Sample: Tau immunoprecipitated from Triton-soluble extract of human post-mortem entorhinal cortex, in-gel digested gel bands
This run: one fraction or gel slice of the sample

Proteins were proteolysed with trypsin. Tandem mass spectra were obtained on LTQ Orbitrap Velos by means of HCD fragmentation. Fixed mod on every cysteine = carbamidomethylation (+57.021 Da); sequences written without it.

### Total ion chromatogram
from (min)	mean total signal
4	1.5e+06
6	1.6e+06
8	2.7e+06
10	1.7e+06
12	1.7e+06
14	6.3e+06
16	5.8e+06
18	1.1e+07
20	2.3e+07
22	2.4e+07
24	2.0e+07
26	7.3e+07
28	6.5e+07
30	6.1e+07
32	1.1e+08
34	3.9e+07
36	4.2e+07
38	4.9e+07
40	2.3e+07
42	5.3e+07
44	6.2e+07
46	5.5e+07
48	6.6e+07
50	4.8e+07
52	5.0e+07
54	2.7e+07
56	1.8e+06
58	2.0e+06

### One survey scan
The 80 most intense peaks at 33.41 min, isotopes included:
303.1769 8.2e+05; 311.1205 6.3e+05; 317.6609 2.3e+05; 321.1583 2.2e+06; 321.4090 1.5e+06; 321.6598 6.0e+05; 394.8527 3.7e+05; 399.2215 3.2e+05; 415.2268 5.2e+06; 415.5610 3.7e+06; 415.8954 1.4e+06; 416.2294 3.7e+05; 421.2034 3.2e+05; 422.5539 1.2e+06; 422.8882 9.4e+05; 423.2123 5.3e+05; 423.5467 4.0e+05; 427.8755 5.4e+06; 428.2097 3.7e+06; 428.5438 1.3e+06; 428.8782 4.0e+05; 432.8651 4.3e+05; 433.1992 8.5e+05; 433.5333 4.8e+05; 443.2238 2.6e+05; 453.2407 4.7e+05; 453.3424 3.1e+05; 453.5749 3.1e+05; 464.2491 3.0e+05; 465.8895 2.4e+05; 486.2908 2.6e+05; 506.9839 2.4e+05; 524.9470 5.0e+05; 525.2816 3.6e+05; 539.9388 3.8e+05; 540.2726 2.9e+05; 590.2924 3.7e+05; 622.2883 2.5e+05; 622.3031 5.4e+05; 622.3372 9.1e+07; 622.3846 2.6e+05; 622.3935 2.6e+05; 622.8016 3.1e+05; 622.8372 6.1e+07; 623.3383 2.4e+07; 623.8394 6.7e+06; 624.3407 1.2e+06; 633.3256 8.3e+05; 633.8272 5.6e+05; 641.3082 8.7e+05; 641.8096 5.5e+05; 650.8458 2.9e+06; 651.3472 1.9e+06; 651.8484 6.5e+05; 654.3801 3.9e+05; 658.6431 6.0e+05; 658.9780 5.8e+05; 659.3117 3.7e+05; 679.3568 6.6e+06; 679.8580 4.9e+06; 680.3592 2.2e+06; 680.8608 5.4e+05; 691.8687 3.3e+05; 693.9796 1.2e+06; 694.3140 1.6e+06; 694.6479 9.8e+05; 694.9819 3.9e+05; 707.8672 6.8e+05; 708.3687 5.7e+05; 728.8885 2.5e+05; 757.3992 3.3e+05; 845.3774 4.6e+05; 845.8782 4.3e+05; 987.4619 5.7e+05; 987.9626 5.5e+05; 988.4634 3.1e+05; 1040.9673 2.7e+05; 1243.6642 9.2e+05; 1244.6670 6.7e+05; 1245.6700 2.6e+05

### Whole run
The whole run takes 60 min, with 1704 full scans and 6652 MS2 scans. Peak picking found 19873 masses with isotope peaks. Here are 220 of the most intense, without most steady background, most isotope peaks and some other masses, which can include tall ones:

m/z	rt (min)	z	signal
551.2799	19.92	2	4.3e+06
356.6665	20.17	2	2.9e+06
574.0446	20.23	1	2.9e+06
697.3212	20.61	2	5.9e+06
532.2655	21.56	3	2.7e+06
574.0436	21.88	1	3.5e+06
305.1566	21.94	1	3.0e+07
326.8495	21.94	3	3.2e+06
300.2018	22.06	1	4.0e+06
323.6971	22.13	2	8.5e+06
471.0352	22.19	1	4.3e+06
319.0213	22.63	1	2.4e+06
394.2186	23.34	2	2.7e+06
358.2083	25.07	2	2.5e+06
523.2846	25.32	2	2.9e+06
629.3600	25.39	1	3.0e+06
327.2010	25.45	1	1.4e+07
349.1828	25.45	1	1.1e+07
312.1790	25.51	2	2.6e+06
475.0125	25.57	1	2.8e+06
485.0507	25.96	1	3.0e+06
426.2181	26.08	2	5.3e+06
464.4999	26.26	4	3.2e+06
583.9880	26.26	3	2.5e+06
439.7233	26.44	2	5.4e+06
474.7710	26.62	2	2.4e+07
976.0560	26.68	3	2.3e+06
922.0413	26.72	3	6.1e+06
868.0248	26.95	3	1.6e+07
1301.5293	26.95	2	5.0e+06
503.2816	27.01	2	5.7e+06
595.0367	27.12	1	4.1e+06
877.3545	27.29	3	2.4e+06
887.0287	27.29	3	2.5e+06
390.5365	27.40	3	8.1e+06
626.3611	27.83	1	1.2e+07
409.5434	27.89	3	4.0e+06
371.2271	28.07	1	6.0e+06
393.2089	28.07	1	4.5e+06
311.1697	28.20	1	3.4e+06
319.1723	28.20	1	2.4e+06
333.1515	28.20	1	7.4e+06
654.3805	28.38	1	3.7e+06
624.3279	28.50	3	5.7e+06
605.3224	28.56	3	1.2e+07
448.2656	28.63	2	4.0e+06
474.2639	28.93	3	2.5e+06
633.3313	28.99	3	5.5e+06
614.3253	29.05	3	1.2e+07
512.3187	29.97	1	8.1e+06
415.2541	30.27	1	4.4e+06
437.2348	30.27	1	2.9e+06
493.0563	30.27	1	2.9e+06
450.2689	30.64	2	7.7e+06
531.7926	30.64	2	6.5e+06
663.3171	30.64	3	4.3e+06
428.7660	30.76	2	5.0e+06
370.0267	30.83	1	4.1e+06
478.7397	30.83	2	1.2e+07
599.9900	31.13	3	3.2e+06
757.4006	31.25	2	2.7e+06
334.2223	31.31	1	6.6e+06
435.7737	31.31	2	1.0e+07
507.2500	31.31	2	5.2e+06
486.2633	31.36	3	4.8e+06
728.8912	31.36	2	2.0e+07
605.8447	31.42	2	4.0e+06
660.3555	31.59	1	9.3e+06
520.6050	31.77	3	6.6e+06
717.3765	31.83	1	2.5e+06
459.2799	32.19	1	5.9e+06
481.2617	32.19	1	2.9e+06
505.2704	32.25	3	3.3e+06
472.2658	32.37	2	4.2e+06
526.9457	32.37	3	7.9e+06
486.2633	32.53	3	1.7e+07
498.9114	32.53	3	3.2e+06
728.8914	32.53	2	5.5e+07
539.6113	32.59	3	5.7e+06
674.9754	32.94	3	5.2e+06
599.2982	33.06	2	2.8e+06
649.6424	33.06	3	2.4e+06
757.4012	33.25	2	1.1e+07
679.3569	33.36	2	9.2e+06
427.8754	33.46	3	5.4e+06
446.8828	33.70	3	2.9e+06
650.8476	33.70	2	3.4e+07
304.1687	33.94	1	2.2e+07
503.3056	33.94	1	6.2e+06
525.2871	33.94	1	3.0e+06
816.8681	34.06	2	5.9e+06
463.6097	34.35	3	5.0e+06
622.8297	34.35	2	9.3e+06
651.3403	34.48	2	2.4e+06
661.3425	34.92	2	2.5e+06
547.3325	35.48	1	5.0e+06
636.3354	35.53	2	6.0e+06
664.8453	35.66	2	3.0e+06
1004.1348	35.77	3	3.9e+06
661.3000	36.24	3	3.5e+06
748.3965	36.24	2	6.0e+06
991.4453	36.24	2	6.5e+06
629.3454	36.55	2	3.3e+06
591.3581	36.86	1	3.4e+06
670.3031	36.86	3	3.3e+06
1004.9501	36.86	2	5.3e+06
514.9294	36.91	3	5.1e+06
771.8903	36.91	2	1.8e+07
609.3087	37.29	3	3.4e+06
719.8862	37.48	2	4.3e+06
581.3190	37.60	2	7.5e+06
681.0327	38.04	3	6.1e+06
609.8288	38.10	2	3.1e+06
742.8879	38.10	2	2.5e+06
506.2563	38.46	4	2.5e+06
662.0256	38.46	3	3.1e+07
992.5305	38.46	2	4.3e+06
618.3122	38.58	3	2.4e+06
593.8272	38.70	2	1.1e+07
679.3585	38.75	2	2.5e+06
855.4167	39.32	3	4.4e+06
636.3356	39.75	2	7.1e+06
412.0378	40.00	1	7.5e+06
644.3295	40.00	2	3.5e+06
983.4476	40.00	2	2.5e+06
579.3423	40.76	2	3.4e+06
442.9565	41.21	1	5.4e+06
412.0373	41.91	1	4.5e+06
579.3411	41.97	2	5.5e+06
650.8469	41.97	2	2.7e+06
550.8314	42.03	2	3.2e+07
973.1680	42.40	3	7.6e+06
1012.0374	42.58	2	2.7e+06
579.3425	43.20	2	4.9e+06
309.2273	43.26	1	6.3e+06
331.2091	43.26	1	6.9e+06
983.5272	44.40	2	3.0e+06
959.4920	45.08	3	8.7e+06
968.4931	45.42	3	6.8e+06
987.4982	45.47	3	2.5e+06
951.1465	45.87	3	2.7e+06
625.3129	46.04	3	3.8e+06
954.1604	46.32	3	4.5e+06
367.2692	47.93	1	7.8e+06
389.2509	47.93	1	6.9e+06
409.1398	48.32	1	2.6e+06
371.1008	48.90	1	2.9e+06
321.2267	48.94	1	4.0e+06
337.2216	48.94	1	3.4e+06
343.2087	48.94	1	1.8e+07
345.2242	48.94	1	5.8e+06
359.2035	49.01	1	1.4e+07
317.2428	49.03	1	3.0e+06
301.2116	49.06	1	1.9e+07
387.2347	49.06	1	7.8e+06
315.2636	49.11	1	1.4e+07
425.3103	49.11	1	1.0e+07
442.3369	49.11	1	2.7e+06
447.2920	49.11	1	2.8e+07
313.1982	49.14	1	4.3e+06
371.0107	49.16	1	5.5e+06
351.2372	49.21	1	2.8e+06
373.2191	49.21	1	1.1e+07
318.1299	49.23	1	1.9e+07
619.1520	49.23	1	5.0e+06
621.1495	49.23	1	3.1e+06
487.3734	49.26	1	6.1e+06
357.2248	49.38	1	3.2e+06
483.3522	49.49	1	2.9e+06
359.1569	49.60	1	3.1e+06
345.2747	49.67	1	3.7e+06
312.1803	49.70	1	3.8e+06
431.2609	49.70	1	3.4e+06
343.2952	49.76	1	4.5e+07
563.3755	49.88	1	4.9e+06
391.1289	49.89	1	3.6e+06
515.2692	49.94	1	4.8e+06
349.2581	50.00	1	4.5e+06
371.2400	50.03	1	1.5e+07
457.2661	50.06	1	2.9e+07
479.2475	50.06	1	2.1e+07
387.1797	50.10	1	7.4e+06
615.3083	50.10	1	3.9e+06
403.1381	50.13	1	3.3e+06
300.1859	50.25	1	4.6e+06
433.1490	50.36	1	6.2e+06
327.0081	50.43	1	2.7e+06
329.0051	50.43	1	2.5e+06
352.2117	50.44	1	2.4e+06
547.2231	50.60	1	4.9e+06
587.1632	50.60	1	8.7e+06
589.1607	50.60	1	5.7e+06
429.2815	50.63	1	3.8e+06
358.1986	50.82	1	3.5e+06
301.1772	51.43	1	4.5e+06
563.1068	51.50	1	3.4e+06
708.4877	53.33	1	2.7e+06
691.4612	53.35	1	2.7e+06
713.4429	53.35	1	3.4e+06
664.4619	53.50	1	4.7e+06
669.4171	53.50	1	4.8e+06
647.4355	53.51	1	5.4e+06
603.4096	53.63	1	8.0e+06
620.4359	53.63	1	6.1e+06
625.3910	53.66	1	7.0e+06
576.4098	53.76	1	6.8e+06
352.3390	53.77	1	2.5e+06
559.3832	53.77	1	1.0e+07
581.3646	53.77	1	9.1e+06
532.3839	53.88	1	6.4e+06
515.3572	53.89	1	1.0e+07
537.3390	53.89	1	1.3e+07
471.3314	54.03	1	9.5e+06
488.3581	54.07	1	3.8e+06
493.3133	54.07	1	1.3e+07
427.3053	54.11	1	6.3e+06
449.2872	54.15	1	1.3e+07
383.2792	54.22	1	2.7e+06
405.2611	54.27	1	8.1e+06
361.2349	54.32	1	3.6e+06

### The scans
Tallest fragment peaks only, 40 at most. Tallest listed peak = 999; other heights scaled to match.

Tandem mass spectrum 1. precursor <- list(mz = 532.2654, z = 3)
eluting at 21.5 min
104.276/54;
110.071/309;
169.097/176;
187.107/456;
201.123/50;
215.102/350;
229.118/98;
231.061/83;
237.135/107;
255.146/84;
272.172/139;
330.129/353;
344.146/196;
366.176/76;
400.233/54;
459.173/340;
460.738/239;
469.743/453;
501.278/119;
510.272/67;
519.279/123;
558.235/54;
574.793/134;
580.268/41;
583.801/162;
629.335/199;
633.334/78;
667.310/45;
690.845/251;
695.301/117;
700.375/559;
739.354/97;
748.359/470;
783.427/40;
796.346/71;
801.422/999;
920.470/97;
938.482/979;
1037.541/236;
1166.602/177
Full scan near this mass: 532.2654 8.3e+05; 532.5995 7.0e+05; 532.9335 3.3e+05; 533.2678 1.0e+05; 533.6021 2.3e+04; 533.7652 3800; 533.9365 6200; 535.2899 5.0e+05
Proposed sequence: VDDVEVHTAQTQPR (prob. 99%)
Peaks accounted for: 272.172 [y2+]; 400.233 [y3+]; 501.278 [y4+]; 629.335 [y5+]; 700.375 [y6+]; 801.422 [y7+]; 938.482 [y8+]; 469.743 [y8++]; 1037.541 [y9+]; 519.279 [y9++]; 1166.602 [y10+]; 583.801 [y10++]; 633.334 [y11++]; 690.845 [y12++]; 748.359 [y13++]; 215.102 [b2+]; 330.129 [b3+]; 558.235 [b5+]; 255.146 [y2-NH3+]; 920.470 [y8-H2O+]; 460.738 [y8-H2O++]; 510.272 [y9-H2O++]; 574.793 [y10-H2O++]; 739.354 [y13-H2O++]; 187.107 [a2+]; 201.123 [internal-VE-CO]; 229.118 [internal-VE]; 231.061 [internal-DD]; 237.135 [internal-VH]; 344.146 [internal-DVE]; 366.176 [internal-EVH]; 459.173 [internal-DDVE]; 110.071 [H immonium]

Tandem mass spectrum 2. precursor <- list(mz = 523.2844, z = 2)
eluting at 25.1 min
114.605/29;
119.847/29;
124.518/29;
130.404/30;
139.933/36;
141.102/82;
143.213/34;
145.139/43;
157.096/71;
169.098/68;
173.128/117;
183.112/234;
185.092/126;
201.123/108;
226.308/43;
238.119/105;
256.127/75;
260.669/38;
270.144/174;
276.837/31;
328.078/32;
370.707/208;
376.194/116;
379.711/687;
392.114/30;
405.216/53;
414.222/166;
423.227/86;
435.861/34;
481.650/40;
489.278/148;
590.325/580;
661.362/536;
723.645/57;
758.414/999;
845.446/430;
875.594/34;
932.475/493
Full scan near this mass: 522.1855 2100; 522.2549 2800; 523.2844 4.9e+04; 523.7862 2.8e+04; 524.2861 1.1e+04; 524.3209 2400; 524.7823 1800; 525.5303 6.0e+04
Proposed sequence: LSSPATLNSR (prob. 99%)
Peaks accounted for: 376.194 [y3+]; 489.278 [y4+]; 590.325 [y5+]; 661.362 [y6+]; 758.414 [y7+]; 379.711 [y7++]; 845.446 [y8+]; 423.227 [y8++]; 932.475 [y9+]; 201.123 [b2+]; 370.707 [y7-H2O++]; 414.222 [y8-H2O++]; 183.112 [b2-H2O+]; 270.144 [b3-H2O+]; 173.128 [a2+]; 141.102 [internal-PA-CO]; 157.096 [internal-SP-CO]; 169.098 [internal-PA]; 185.092 [internal-SP]; 238.119 [internal-SPA-H2O]; 256.127 [internal-SPA]

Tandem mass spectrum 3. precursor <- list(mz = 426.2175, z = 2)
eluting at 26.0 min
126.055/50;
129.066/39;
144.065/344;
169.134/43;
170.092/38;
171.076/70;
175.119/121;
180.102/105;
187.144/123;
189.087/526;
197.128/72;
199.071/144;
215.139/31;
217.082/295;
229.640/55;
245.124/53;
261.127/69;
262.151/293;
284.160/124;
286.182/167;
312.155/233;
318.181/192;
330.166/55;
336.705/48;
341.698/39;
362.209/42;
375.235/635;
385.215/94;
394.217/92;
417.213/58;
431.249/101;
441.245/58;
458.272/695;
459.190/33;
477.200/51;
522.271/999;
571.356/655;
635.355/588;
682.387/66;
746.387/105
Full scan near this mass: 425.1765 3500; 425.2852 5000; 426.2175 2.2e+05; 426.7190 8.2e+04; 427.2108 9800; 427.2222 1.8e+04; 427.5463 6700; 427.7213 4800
Proposed sequence: DTLM(ox)ISR (prob. 99%)
Peaks accounted for: 175.119 [y1+]; 262.151 [y2+]; 375.235 [y3+]; 522.271 [y4+]; 635.355 [y5+]; 318.181 [y5++]; 217.082 [b2+]; 330.166 [b3+]; 477.200 [b4+]; 245.124 [y2-NH3+]; 458.272 [y4-CH4SO+]; 571.356 [y5-CH4SO+]; 286.182 [y5-CH4SO++]; 199.071 [b2-H2O+]; 312.155 [b3-H2O+]; 459.190 [b4-H2O+]; 189.087 [a2+]; 394.217 [precursor-CH4SO++]; 417.213 [precursor-H2O++]; 187.144 [internal-TL-CO]; 197.128 [internal-TL-H2O]; 215.139 [internal-TL]; 261.127 [internal-LM(ox)]

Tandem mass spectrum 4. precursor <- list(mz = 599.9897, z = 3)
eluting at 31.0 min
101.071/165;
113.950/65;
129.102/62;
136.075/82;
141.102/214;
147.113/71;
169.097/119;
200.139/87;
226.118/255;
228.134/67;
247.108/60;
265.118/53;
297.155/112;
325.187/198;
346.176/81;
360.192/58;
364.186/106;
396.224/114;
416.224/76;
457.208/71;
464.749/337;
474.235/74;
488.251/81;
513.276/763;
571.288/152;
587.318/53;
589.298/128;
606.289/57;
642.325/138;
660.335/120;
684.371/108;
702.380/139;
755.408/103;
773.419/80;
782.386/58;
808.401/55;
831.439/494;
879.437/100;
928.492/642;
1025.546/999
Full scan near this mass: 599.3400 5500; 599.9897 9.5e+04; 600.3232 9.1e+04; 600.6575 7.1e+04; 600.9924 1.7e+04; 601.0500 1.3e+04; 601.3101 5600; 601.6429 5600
Proposed sequence: APQVYTIPPPKEQMAK (prob. 99%)
Peaks accounted for: 147.113 [y1+]; 606.289 [y5+]; 831.439 [y7+]; 416.224 [y7++]; 928.492 [y8+]; 464.749 [y8++]; 1025.546 [y9+]; 513.276 [y9++]; 169.097 [b2+]; 297.155 [b3+]; 396.224 [b4+]; 660.335 [b6+]; 773.419 [b7+]; 129.102 [y1-H2O+]; 200.139 [y2-H2O+]; 642.325 [b6-H2O+]; 755.408 [b7-H2O+]; 141.102 [a2+]; 226.118 [internal-PQ]; 228.134 [internal-QV]; 247.108 [internal-YT-H2O]; 265.118 [internal-YT]; 325.187 [internal-PQV]; 346.176 [internal-VYT-H2O]; 364.186 [internal-VYT]; 488.251 [internal-PQVY]; 589.298 [internal-PQVYT]; 702.380 [internal-PQVYTI]; 101.071 [Q immonium]; 136.075 [Y immonium]

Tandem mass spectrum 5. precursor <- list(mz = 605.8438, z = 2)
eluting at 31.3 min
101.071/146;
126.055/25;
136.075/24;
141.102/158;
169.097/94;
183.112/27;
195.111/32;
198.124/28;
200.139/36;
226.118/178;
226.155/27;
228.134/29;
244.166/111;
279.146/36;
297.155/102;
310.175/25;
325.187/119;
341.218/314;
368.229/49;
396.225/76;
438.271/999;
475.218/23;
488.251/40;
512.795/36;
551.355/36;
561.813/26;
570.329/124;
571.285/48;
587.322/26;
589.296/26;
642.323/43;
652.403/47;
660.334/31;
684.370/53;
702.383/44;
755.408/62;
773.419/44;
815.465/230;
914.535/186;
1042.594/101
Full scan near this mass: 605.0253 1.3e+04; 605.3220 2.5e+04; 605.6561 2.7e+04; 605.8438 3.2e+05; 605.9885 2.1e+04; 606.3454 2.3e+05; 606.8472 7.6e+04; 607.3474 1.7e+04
Compared with scan 4, the neutral mass is about 587.27 Da lighter. Shared peaks include scan 4's b2+, b3+, b4+, b6+ and b7+. Shifted by that mass: that scan's y7+ to 244.166 (y2+ here), y8+ to 341.218 (y3+ here), y9+ to 438.271 (y4+ here).
Proposed sequence: APQVYTIPPPK (prob. 99%)
Peaks accounted for: 244.166 [y2+]; 341.218 [y3+]; 438.271 [y4+]; 551.355 [y5+]; 652.403 [y6+]; 815.465 [y7+]; 914.535 [y8+]; 1042.594 [y9+]; 570.329 [y10++]; 169.097 [b2+]; 297.155 [b3+]; 396.225 [b4+]; 660.334 [b6+]; 773.419 [b7+]; 226.155 [y2-H2O+]; 512.795 [y9-H2O++]; 561.813 [y10-NH3++]; 279.146 [b3-H2O+]; 642.323 [b6-H2O+]; 755.408 [b7-H2O+]; 141.102 [a2+]; 368.229 [a4+]; 195.111 [internal-PP]; 198.124 [internal-PQ-CO]; 200.139 [internal-QV-CO]; 226.118 [internal-PQ]; 228.134 [internal-QV]; 325.187 [internal-PQV]; 488.251 [internal-PQVY]; 589.296 [internal-PQVYT]; 702.383 [internal-PQVYTI]; 101.071 [Q immonium]; 136.075 [Y immonium]

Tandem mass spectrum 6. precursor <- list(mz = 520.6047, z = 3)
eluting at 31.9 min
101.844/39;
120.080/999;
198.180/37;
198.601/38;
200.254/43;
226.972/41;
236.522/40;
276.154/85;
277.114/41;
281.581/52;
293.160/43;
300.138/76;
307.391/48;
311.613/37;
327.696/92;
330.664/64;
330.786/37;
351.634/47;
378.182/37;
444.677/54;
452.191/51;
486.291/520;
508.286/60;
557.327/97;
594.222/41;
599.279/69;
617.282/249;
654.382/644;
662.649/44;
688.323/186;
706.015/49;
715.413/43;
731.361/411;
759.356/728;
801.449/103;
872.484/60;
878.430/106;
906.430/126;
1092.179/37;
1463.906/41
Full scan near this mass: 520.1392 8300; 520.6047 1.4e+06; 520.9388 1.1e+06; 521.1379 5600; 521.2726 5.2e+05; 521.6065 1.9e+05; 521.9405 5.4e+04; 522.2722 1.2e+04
Proposed sequence: CRVNSAAFPAPIEK (prob. 99%)
Peaks accounted for: 276.154 [y2+]; 486.291 [y4+]; 557.327 [y5+]; 654.382 [y6+]; 327.696 [y6++]; 801.449 [y7+]; 872.484 [y8+]; 617.282 [b5+]; 688.323 [b6+]; 759.356 [b7+]; 906.430 [b8+]; 599.279 [b5-H2O+]; 300.138 [b5-H2O++]; 731.361 [a7+]; 878.430 [a8+]; 120.080 [F immonium]

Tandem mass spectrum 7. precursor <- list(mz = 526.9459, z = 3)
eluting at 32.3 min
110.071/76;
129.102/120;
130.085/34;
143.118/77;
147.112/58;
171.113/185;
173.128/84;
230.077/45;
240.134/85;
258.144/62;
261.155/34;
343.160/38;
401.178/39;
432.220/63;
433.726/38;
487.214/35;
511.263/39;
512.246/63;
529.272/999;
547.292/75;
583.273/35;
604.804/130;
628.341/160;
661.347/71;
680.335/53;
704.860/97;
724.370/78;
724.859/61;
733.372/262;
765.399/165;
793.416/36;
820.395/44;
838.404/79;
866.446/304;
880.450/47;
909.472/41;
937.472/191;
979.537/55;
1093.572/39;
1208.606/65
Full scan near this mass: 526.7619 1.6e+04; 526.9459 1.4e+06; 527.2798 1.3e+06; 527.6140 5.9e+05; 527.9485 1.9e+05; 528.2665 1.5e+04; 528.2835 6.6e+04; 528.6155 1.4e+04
Proposed sequence: IGSLDNITHVPGGGNK (prob. 99%)
Peaks accounted for: 147.112 [y1+]; 261.155 [y2+]; 432.220 [y5+]; 529.272 [y6+]; 628.341 [y7+]; 765.399 [y8+]; 866.446 [y9+]; 433.726 [y9++]; 979.537 [y10+]; 1093.572 [y11+]; 547.292 [y11++]; 1208.606 [y12+]; 604.804 [y12++]; 661.347 [y13++]; 704.860 [y14++]; 733.372 [y15++]; 171.113 [b2+]; 258.144 [b3+]; 129.102 [y1-H2O+]; 130.085 [y1-NH3+]; 512.246 [y6-NH3+]; 724.370 [y15-H2O++]; 724.859 [y15-NH3++]; 240.134 [b3-H2O+]; 583.273 [b6-NH3+]; 143.118 [a2+]; 230.077 [internal-DN]; 343.160 [internal-LDN]; 110.071 [H immonium]

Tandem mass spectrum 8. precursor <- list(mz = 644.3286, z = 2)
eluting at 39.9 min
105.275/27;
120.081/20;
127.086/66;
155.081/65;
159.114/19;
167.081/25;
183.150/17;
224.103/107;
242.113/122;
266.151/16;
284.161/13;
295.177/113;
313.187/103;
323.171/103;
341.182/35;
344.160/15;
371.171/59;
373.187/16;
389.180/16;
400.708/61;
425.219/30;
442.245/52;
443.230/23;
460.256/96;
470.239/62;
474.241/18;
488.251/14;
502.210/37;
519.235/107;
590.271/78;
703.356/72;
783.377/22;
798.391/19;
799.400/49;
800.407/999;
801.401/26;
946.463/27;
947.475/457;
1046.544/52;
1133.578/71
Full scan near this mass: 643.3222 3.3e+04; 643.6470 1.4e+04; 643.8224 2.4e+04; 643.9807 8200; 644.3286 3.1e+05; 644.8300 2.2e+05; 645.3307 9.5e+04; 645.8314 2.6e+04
Proposed sequence: GPSVFPLAPCSR (prob. 99%)
Peaks accounted for: 519.235 [y4+]; 590.271 [y5+]; 703.356 [y6+]; 800.407 [y7+]; 400.708 [y7++]; 947.475 [y8+]; 474.241 [y8++]; 1046.544 [y9+]; 1133.578 [y10+]; 155.081 [b2+]; 242.113 [b3+]; 341.182 [b4+]; 488.251 [b5+]; 502.210 [y4-NH3+]; 783.377 [y7-NH3+]; 224.103 [b3-H2O+]; 323.171 [b4-H2O+]; 470.239 [b5-H2O+]; 127.086 [a2+]; 313.187 [a4+]; 460.256 [a5+]; 266.151 [internal-PSV-H2O]; 284.161 [internal-PSV]; 120.081 [F immonium]

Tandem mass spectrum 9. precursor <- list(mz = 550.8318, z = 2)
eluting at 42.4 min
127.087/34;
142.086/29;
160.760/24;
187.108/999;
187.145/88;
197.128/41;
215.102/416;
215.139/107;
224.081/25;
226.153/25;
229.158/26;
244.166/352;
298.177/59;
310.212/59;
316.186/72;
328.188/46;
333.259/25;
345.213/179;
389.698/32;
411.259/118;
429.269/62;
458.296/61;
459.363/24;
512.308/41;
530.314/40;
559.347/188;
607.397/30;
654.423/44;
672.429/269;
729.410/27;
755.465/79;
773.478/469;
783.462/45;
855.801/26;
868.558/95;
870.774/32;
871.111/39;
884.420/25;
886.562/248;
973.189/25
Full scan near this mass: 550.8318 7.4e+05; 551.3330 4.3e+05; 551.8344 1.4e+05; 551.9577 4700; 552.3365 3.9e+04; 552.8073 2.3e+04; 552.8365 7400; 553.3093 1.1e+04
Proposed sequence: DVLTITLTPK (prob. 99%)
Peaks accounted for: 244.166 [y2+]; 345.213 [y3+]; 458.296 [y4+]; 559.347 [y5+]; 672.429 [y6+]; 773.478 [y7+]; 886.562 [y8+]; 215.102 [b2+]; 328.188 [b3+]; 226.153 [y2-H2O+]; 654.423 [y6-H2O+]; 755.465 [y7-H2O+]; 868.558 [y8-H2O+]; 187.108 [a2+]; 187.145 [internal-LT-CO]; 197.128 [internal-LT-H2O]; 215.139 [internal-LT]; 298.177 [internal-TIT-H2O]; 316.186 [internal-TIT]; 429.269 [internal-LTIT]

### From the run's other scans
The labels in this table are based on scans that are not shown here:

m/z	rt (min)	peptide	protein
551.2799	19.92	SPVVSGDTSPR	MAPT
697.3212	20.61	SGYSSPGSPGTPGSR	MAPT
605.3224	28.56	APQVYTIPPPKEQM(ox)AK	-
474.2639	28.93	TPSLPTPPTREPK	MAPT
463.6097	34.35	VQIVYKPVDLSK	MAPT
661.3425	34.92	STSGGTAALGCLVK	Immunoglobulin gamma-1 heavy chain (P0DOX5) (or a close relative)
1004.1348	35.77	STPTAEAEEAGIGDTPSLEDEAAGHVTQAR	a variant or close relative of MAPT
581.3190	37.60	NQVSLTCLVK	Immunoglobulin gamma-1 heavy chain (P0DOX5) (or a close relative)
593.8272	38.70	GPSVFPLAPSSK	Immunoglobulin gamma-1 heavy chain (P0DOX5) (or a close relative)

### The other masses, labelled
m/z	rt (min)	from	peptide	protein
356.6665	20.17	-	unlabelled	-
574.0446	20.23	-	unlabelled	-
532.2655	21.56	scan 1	VDDVEVHTAQTQPR	-
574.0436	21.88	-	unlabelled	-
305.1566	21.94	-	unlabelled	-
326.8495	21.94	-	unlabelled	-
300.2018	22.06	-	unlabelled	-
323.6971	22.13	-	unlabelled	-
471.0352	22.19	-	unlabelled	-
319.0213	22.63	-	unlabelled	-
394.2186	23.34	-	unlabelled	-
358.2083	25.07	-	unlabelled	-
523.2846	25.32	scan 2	LSSPATLNSR	Trypsin (P00761) of Sus scrofa, a contaminant
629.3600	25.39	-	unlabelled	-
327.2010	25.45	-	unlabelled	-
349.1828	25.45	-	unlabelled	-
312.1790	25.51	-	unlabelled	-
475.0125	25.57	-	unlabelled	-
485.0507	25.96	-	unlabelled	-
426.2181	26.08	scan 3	DTLM(ox)ISR	Immunoglobulin gamma-1 heavy chain (P0DOX5) (or a close relative)
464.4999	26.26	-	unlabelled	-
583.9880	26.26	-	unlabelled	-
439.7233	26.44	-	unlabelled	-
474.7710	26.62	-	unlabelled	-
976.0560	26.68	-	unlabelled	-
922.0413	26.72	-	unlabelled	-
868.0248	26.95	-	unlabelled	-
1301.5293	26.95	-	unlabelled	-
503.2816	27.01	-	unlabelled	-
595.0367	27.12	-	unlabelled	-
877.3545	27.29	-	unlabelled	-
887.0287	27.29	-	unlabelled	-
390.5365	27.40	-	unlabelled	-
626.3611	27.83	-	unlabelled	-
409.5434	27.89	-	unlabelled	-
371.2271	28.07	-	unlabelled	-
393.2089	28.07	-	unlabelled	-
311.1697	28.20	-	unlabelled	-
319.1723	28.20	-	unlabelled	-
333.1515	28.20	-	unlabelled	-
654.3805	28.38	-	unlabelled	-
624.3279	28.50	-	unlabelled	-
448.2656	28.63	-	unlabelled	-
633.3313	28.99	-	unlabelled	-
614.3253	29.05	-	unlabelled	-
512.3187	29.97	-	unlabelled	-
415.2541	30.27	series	likely a PEG-type polymer or detergent, in a series with steps of C2H4O	-
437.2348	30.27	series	likely a PEG-type polymer or detergent, in a series with steps of C2H4O	-
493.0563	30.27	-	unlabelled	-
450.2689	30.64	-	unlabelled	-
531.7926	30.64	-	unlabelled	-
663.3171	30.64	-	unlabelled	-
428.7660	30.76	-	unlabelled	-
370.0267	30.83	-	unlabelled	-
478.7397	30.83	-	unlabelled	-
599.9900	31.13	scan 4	APQVYTIPPPKEQMAK	-
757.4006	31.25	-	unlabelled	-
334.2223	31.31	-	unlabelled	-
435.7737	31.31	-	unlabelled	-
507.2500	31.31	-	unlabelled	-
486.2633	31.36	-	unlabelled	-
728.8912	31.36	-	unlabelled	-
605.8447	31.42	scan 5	APQVYTIPPPK	-
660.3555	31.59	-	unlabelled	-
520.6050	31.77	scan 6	CRVNSAAFPAPIEK	-
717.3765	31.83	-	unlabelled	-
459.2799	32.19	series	likely a PEG-type polymer or detergent, in a series with steps of C2H4O	-
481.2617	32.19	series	likely a PEG-type polymer or detergent, in a series with steps of C2H4O	-
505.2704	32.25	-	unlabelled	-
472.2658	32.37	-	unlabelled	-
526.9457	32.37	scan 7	IGSLDNITHVPGGGNK	MAPT
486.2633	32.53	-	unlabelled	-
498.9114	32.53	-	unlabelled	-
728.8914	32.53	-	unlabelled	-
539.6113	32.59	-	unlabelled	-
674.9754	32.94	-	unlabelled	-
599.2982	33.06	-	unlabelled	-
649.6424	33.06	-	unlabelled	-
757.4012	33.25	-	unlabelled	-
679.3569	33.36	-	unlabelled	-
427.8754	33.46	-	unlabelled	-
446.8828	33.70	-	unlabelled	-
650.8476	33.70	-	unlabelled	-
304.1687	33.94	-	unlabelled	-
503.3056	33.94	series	likely a PEG-type polymer or detergent, in a series with steps of C2H4O	-
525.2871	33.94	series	likely a PEG-type polymer or detergent, in a series with steps of C2H4O	-
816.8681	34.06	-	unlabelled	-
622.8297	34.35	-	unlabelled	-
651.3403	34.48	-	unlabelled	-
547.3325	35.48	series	likely a PEG-type polymer or detergent, in a series with steps of C2H4O	-
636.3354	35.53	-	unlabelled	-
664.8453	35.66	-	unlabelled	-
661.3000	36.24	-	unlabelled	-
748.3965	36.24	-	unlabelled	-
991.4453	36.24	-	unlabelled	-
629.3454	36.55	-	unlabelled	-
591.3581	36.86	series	likely a PEG-type polymer or detergent, in a series with steps of C2H4O	-
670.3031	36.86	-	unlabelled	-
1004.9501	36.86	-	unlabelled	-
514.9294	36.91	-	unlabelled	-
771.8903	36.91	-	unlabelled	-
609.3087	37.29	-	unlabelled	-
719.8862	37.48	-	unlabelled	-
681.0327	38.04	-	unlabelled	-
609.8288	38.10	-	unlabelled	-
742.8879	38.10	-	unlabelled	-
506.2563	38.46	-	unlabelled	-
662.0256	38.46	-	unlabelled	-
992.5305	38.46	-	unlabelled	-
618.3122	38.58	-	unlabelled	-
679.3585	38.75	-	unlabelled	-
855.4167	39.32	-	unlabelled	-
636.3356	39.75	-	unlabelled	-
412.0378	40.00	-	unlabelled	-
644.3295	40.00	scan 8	GPSVFPLAPCSR	IGHG2 (or a close relative)
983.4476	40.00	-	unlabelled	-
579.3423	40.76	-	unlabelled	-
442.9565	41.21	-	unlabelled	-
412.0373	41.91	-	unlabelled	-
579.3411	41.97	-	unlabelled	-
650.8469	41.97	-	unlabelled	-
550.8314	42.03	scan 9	DVLTITLTPK	-
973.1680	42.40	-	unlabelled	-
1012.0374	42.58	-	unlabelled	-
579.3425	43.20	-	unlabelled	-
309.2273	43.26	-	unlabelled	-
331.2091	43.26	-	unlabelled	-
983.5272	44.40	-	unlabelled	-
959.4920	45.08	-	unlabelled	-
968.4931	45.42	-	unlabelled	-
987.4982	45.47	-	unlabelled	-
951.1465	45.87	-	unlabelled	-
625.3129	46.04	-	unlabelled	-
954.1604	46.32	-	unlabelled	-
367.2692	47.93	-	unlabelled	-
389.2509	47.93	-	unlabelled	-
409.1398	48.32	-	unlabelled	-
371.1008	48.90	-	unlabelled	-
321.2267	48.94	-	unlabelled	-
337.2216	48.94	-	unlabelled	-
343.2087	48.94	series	likely a PEG-type polymer or detergent, in a series with steps of C2H4O	-
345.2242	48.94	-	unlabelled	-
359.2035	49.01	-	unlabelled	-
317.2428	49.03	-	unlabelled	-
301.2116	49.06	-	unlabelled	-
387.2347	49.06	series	likely a PEG-type polymer or detergent, in a series with steps of C2H4O	-
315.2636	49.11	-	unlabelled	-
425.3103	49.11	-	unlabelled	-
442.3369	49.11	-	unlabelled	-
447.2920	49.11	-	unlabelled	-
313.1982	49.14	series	likely a PEG-type polymer or detergent, in a series with steps of C2H4O	-
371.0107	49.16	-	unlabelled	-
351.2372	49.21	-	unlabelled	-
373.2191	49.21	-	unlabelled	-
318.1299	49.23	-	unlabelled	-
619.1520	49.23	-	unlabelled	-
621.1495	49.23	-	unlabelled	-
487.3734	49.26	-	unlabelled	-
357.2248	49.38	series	likely a PEG-type polymer or detergent, in a series with steps of C2H4O	-
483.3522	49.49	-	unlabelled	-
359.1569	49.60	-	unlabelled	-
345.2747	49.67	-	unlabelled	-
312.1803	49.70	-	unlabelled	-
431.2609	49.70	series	likely a PEG-type polymer or detergent, in a series with steps of C2H4O	-
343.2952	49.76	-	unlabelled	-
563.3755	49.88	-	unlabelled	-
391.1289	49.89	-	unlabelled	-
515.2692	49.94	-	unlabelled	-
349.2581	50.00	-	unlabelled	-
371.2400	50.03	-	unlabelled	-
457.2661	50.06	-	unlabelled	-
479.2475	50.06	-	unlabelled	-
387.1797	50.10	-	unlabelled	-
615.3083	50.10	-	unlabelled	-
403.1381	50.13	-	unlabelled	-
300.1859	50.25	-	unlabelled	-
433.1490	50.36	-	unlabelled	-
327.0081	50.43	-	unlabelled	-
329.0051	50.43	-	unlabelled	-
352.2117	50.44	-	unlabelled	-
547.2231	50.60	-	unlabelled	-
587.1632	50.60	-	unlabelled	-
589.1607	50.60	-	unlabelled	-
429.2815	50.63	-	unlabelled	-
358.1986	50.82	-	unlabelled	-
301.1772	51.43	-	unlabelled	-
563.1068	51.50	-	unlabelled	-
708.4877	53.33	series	likely a PEG-type polymer or detergent, in a series with steps of C2H4O	-
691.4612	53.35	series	likely a PEG-type polymer or detergent, in a series with steps of C2H4O	-
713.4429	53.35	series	likely a PEG-type polymer or detergent, in a series with steps of C2H4O	-
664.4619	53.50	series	likely a PEG-type polymer or detergent, in a series with steps of C2H4O	-
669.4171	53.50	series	likely a PEG-type polymer or detergent, in a series with steps of C2H4O	-
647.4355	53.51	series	likely a PEG-type polymer or detergent, in a series with steps of C2H4O	-
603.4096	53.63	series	likely a PEG-type polymer or detergent, in a series with steps of C2H4O	-
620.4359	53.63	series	likely a PEG-type polymer or detergent, in a series with steps of C2H4O	-
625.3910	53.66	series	likely a PEG-type polymer or detergent, in a series with steps of C2H4O	-
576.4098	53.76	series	likely a PEG-type polymer or detergent, in a series with steps of C2H4O	-
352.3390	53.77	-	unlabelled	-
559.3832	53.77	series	likely a PEG-type polymer or detergent, in a series with steps of C2H4O	-
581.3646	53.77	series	likely a PEG-type polymer or detergent, in a series with steps of C2H4O	-
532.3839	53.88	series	likely a PEG-type polymer or detergent, in a series with steps of C2H4O	-
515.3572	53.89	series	likely a PEG-type polymer or detergent, in a series with steps of C2H4O	-
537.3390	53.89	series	likely a PEG-type polymer or detergent, in a series with steps of C2H4O	-
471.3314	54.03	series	likely a PEG-type polymer or detergent, in a series with steps of C2H4O	-
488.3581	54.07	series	likely a PEG-type polymer or detergent, in a series with steps of C2H4O	-
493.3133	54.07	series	likely a PEG-type polymer or detergent, in a series with steps of C2H4O	-
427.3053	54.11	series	likely a PEG-type polymer or detergent, in a series with steps of C2H4O	-
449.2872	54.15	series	likely a PEG-type polymer or detergent, in a series with steps of C2H4O	-
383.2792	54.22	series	likely a PEG-type polymer or detergent, in a series with steps of C2H4O	-
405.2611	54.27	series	likely a PEG-type polymer or detergent, in a series with steps of C2H4O	-
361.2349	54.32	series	likely a PEG-type polymer or detergent, in a series with steps of C2H4O	-

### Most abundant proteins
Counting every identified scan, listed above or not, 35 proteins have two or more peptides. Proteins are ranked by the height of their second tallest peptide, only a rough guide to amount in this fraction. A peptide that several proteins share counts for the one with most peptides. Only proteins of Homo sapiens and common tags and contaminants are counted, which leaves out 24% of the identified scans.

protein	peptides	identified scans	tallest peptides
Immunoglobulin gamma-1 heavy chain (P0DOX5)	13	15	1.7e+07 1.1e+07 1.0e+07
Microtubule-associated protein tau (MAPT, P10636)	43	83	7.9e+06 5.9e+06 5.0e+06
Trypsin (P00761, Sus scrofa), a common contaminant	3	6	1.8e+07 2.9e+06 6.8e+05
Keratin, type II cytoskeletal 1 (KRT1, P04264), a common contaminant	12	14	3.0e+06 1.4e+06 9.2e+05
Immunoglobulin heavy constant gamma 2 (IGHG2, P01859)	6	9	3.5e+06 1.0e+06 7.7e+05
Keratin, type I cytoskeletal 9 (KRT9, P35527), a common contaminant	9	9	1.3e+06 6.2e+05 3.5e+05
Albumin (ALB, P02769, Bos taurus), a common contaminant	7	8	1.7e+06 5.9e+05 4.0e+05
Tubulin alpha-1A chain (TUBA1A, Q71U36) (or a close relative)	5	7	1.1e+06 5.6e+05 2.9e+05
Keratin, type II cytoskeletal 2 epidermal (KRT2, P35908), a common contaminant	11	11	7.4e+05 5.3e+05 2.3e+05
Keratin, type I cytoskeletal 10 (KRT10, P13645), a common contaminant	16	17	6.2e+05 4.8e+05 3.5e+05
Ubiquitin-ribosomal protein eL40 fusion protein (UBA52, P62987) (or a close relative)	3	12	1.3e+06 4.6e+05 1.3e+05
Dihydropyrimidinase-related protein 2 (DPYSL2, Q16555)	10	10	4.8e+05 3.6e+05 2.9e+05
ATP synthase F(1) complex subunit alpha, mitochondrial (ATP5F1A, P25705)	9	9	4.3e+05 3.5e+05 3.4e+05
Immunoglobulin heavy constant gamma 3 (IGHG3, P01860)	2	4	2.5e+05 2.4e+05
Tubulin beta-2A chain (TUBB2A, Q13885)	2	2	3.0e+05 1.9e+05
Glutamate dehydrogenase 1, mitochondrial (GLUD1, P00367)	6	6	1.9e+05 1.8e+05 1.2e+05
ATP synthase F(1) complex subunit beta, mitochondrial (ATP5F1B, P06576)	8	8	2.6e+05 1.7e+05 1.5e+05
IgGFc-binding protein (FCGBP, Q9Y6R7)	5	5	1.7e+05 1.7e+05 8.2e+04
Tubulin beta-4A chain (TUBB4A, P04350)	5	7	2.6e+05 1.6e+05 1.5e+05
Keratin, type I cytoskeletal 16 (KRT16, P08779), a common contaminant	3	3	1.5e+05 1.4e+05 1.8e+04
Keratin, type II cytoskeletal 6A (KRT6A, P02538), a common contaminant	4	4	1.7e+05 1.3e+05 1.1e+05
Aldehyde dehydrogenase, mitochondrial (ALDH2, P05091)	11	12	1.7e+05 1.2e+05 1.1e+05
Keratin, type II cytoskeletal 5 (KRT5, P13647), a common contaminant	4	4	3.3e+05 1.2e+05 8.7e+04
Immunoglobulin heavy variable 3-74 (IGHV3-74, A0A0B4J1X5)	2	2	2.0e+05 1.0e+05
Rab GDP dissociation inhibitor alpha (GDI1, P31150)	5	5	1.8e+05 9.7e+04 7.4e+04
Immunoglobulin kappa variable 2D-26 (IGKV2D-26, A0A0A0MRZ7) (or a close relative)	3	3	2.7e+05 9.6e+04 3.9e+04
V-type proton ATPase subunit B, brain isoform (ATP6V1B2, P21281)	5	5	8.7e+04 7.6e+04 7.4e+04
Alpha-aminoadipic semialdehyde dehydrogenase (ALDH7A1, P49419)	5	5	1.5e+05 7.1e+04 6.5e+04
Methanethiol oxidase (SELENBP1, Q13228)	2	2	6.8e+04 6.2e+04
Succinate-semialdehyde dehydrogenase, mitochondrial (ALDH5A1, P51649)	3	3	2.1e+05 6.1e+04 5.7e+04
Hornerin (HRNR, Q86YZ3), a common contaminant	2	2	2.1e+05 4.5e+04
AP-2 complex subunit mu (AP2M1, Q96CW1)	2	2	5.7e+04 4.2e+04
Neuromodulin (GAP43, P17677)	3	3	1.3e+05 4.1e+04 1.8e+04
Dihydrolipoyllysine-residue succinyltransferase component of 2-oxoglutarate dehydrogenase complex, mitochondrial (DLST, P36957)	2	2	7.1e+04 4.1e+04
Septin-11 (SEPTIN11, Q9NVA2)	2	2	4.3e+04 0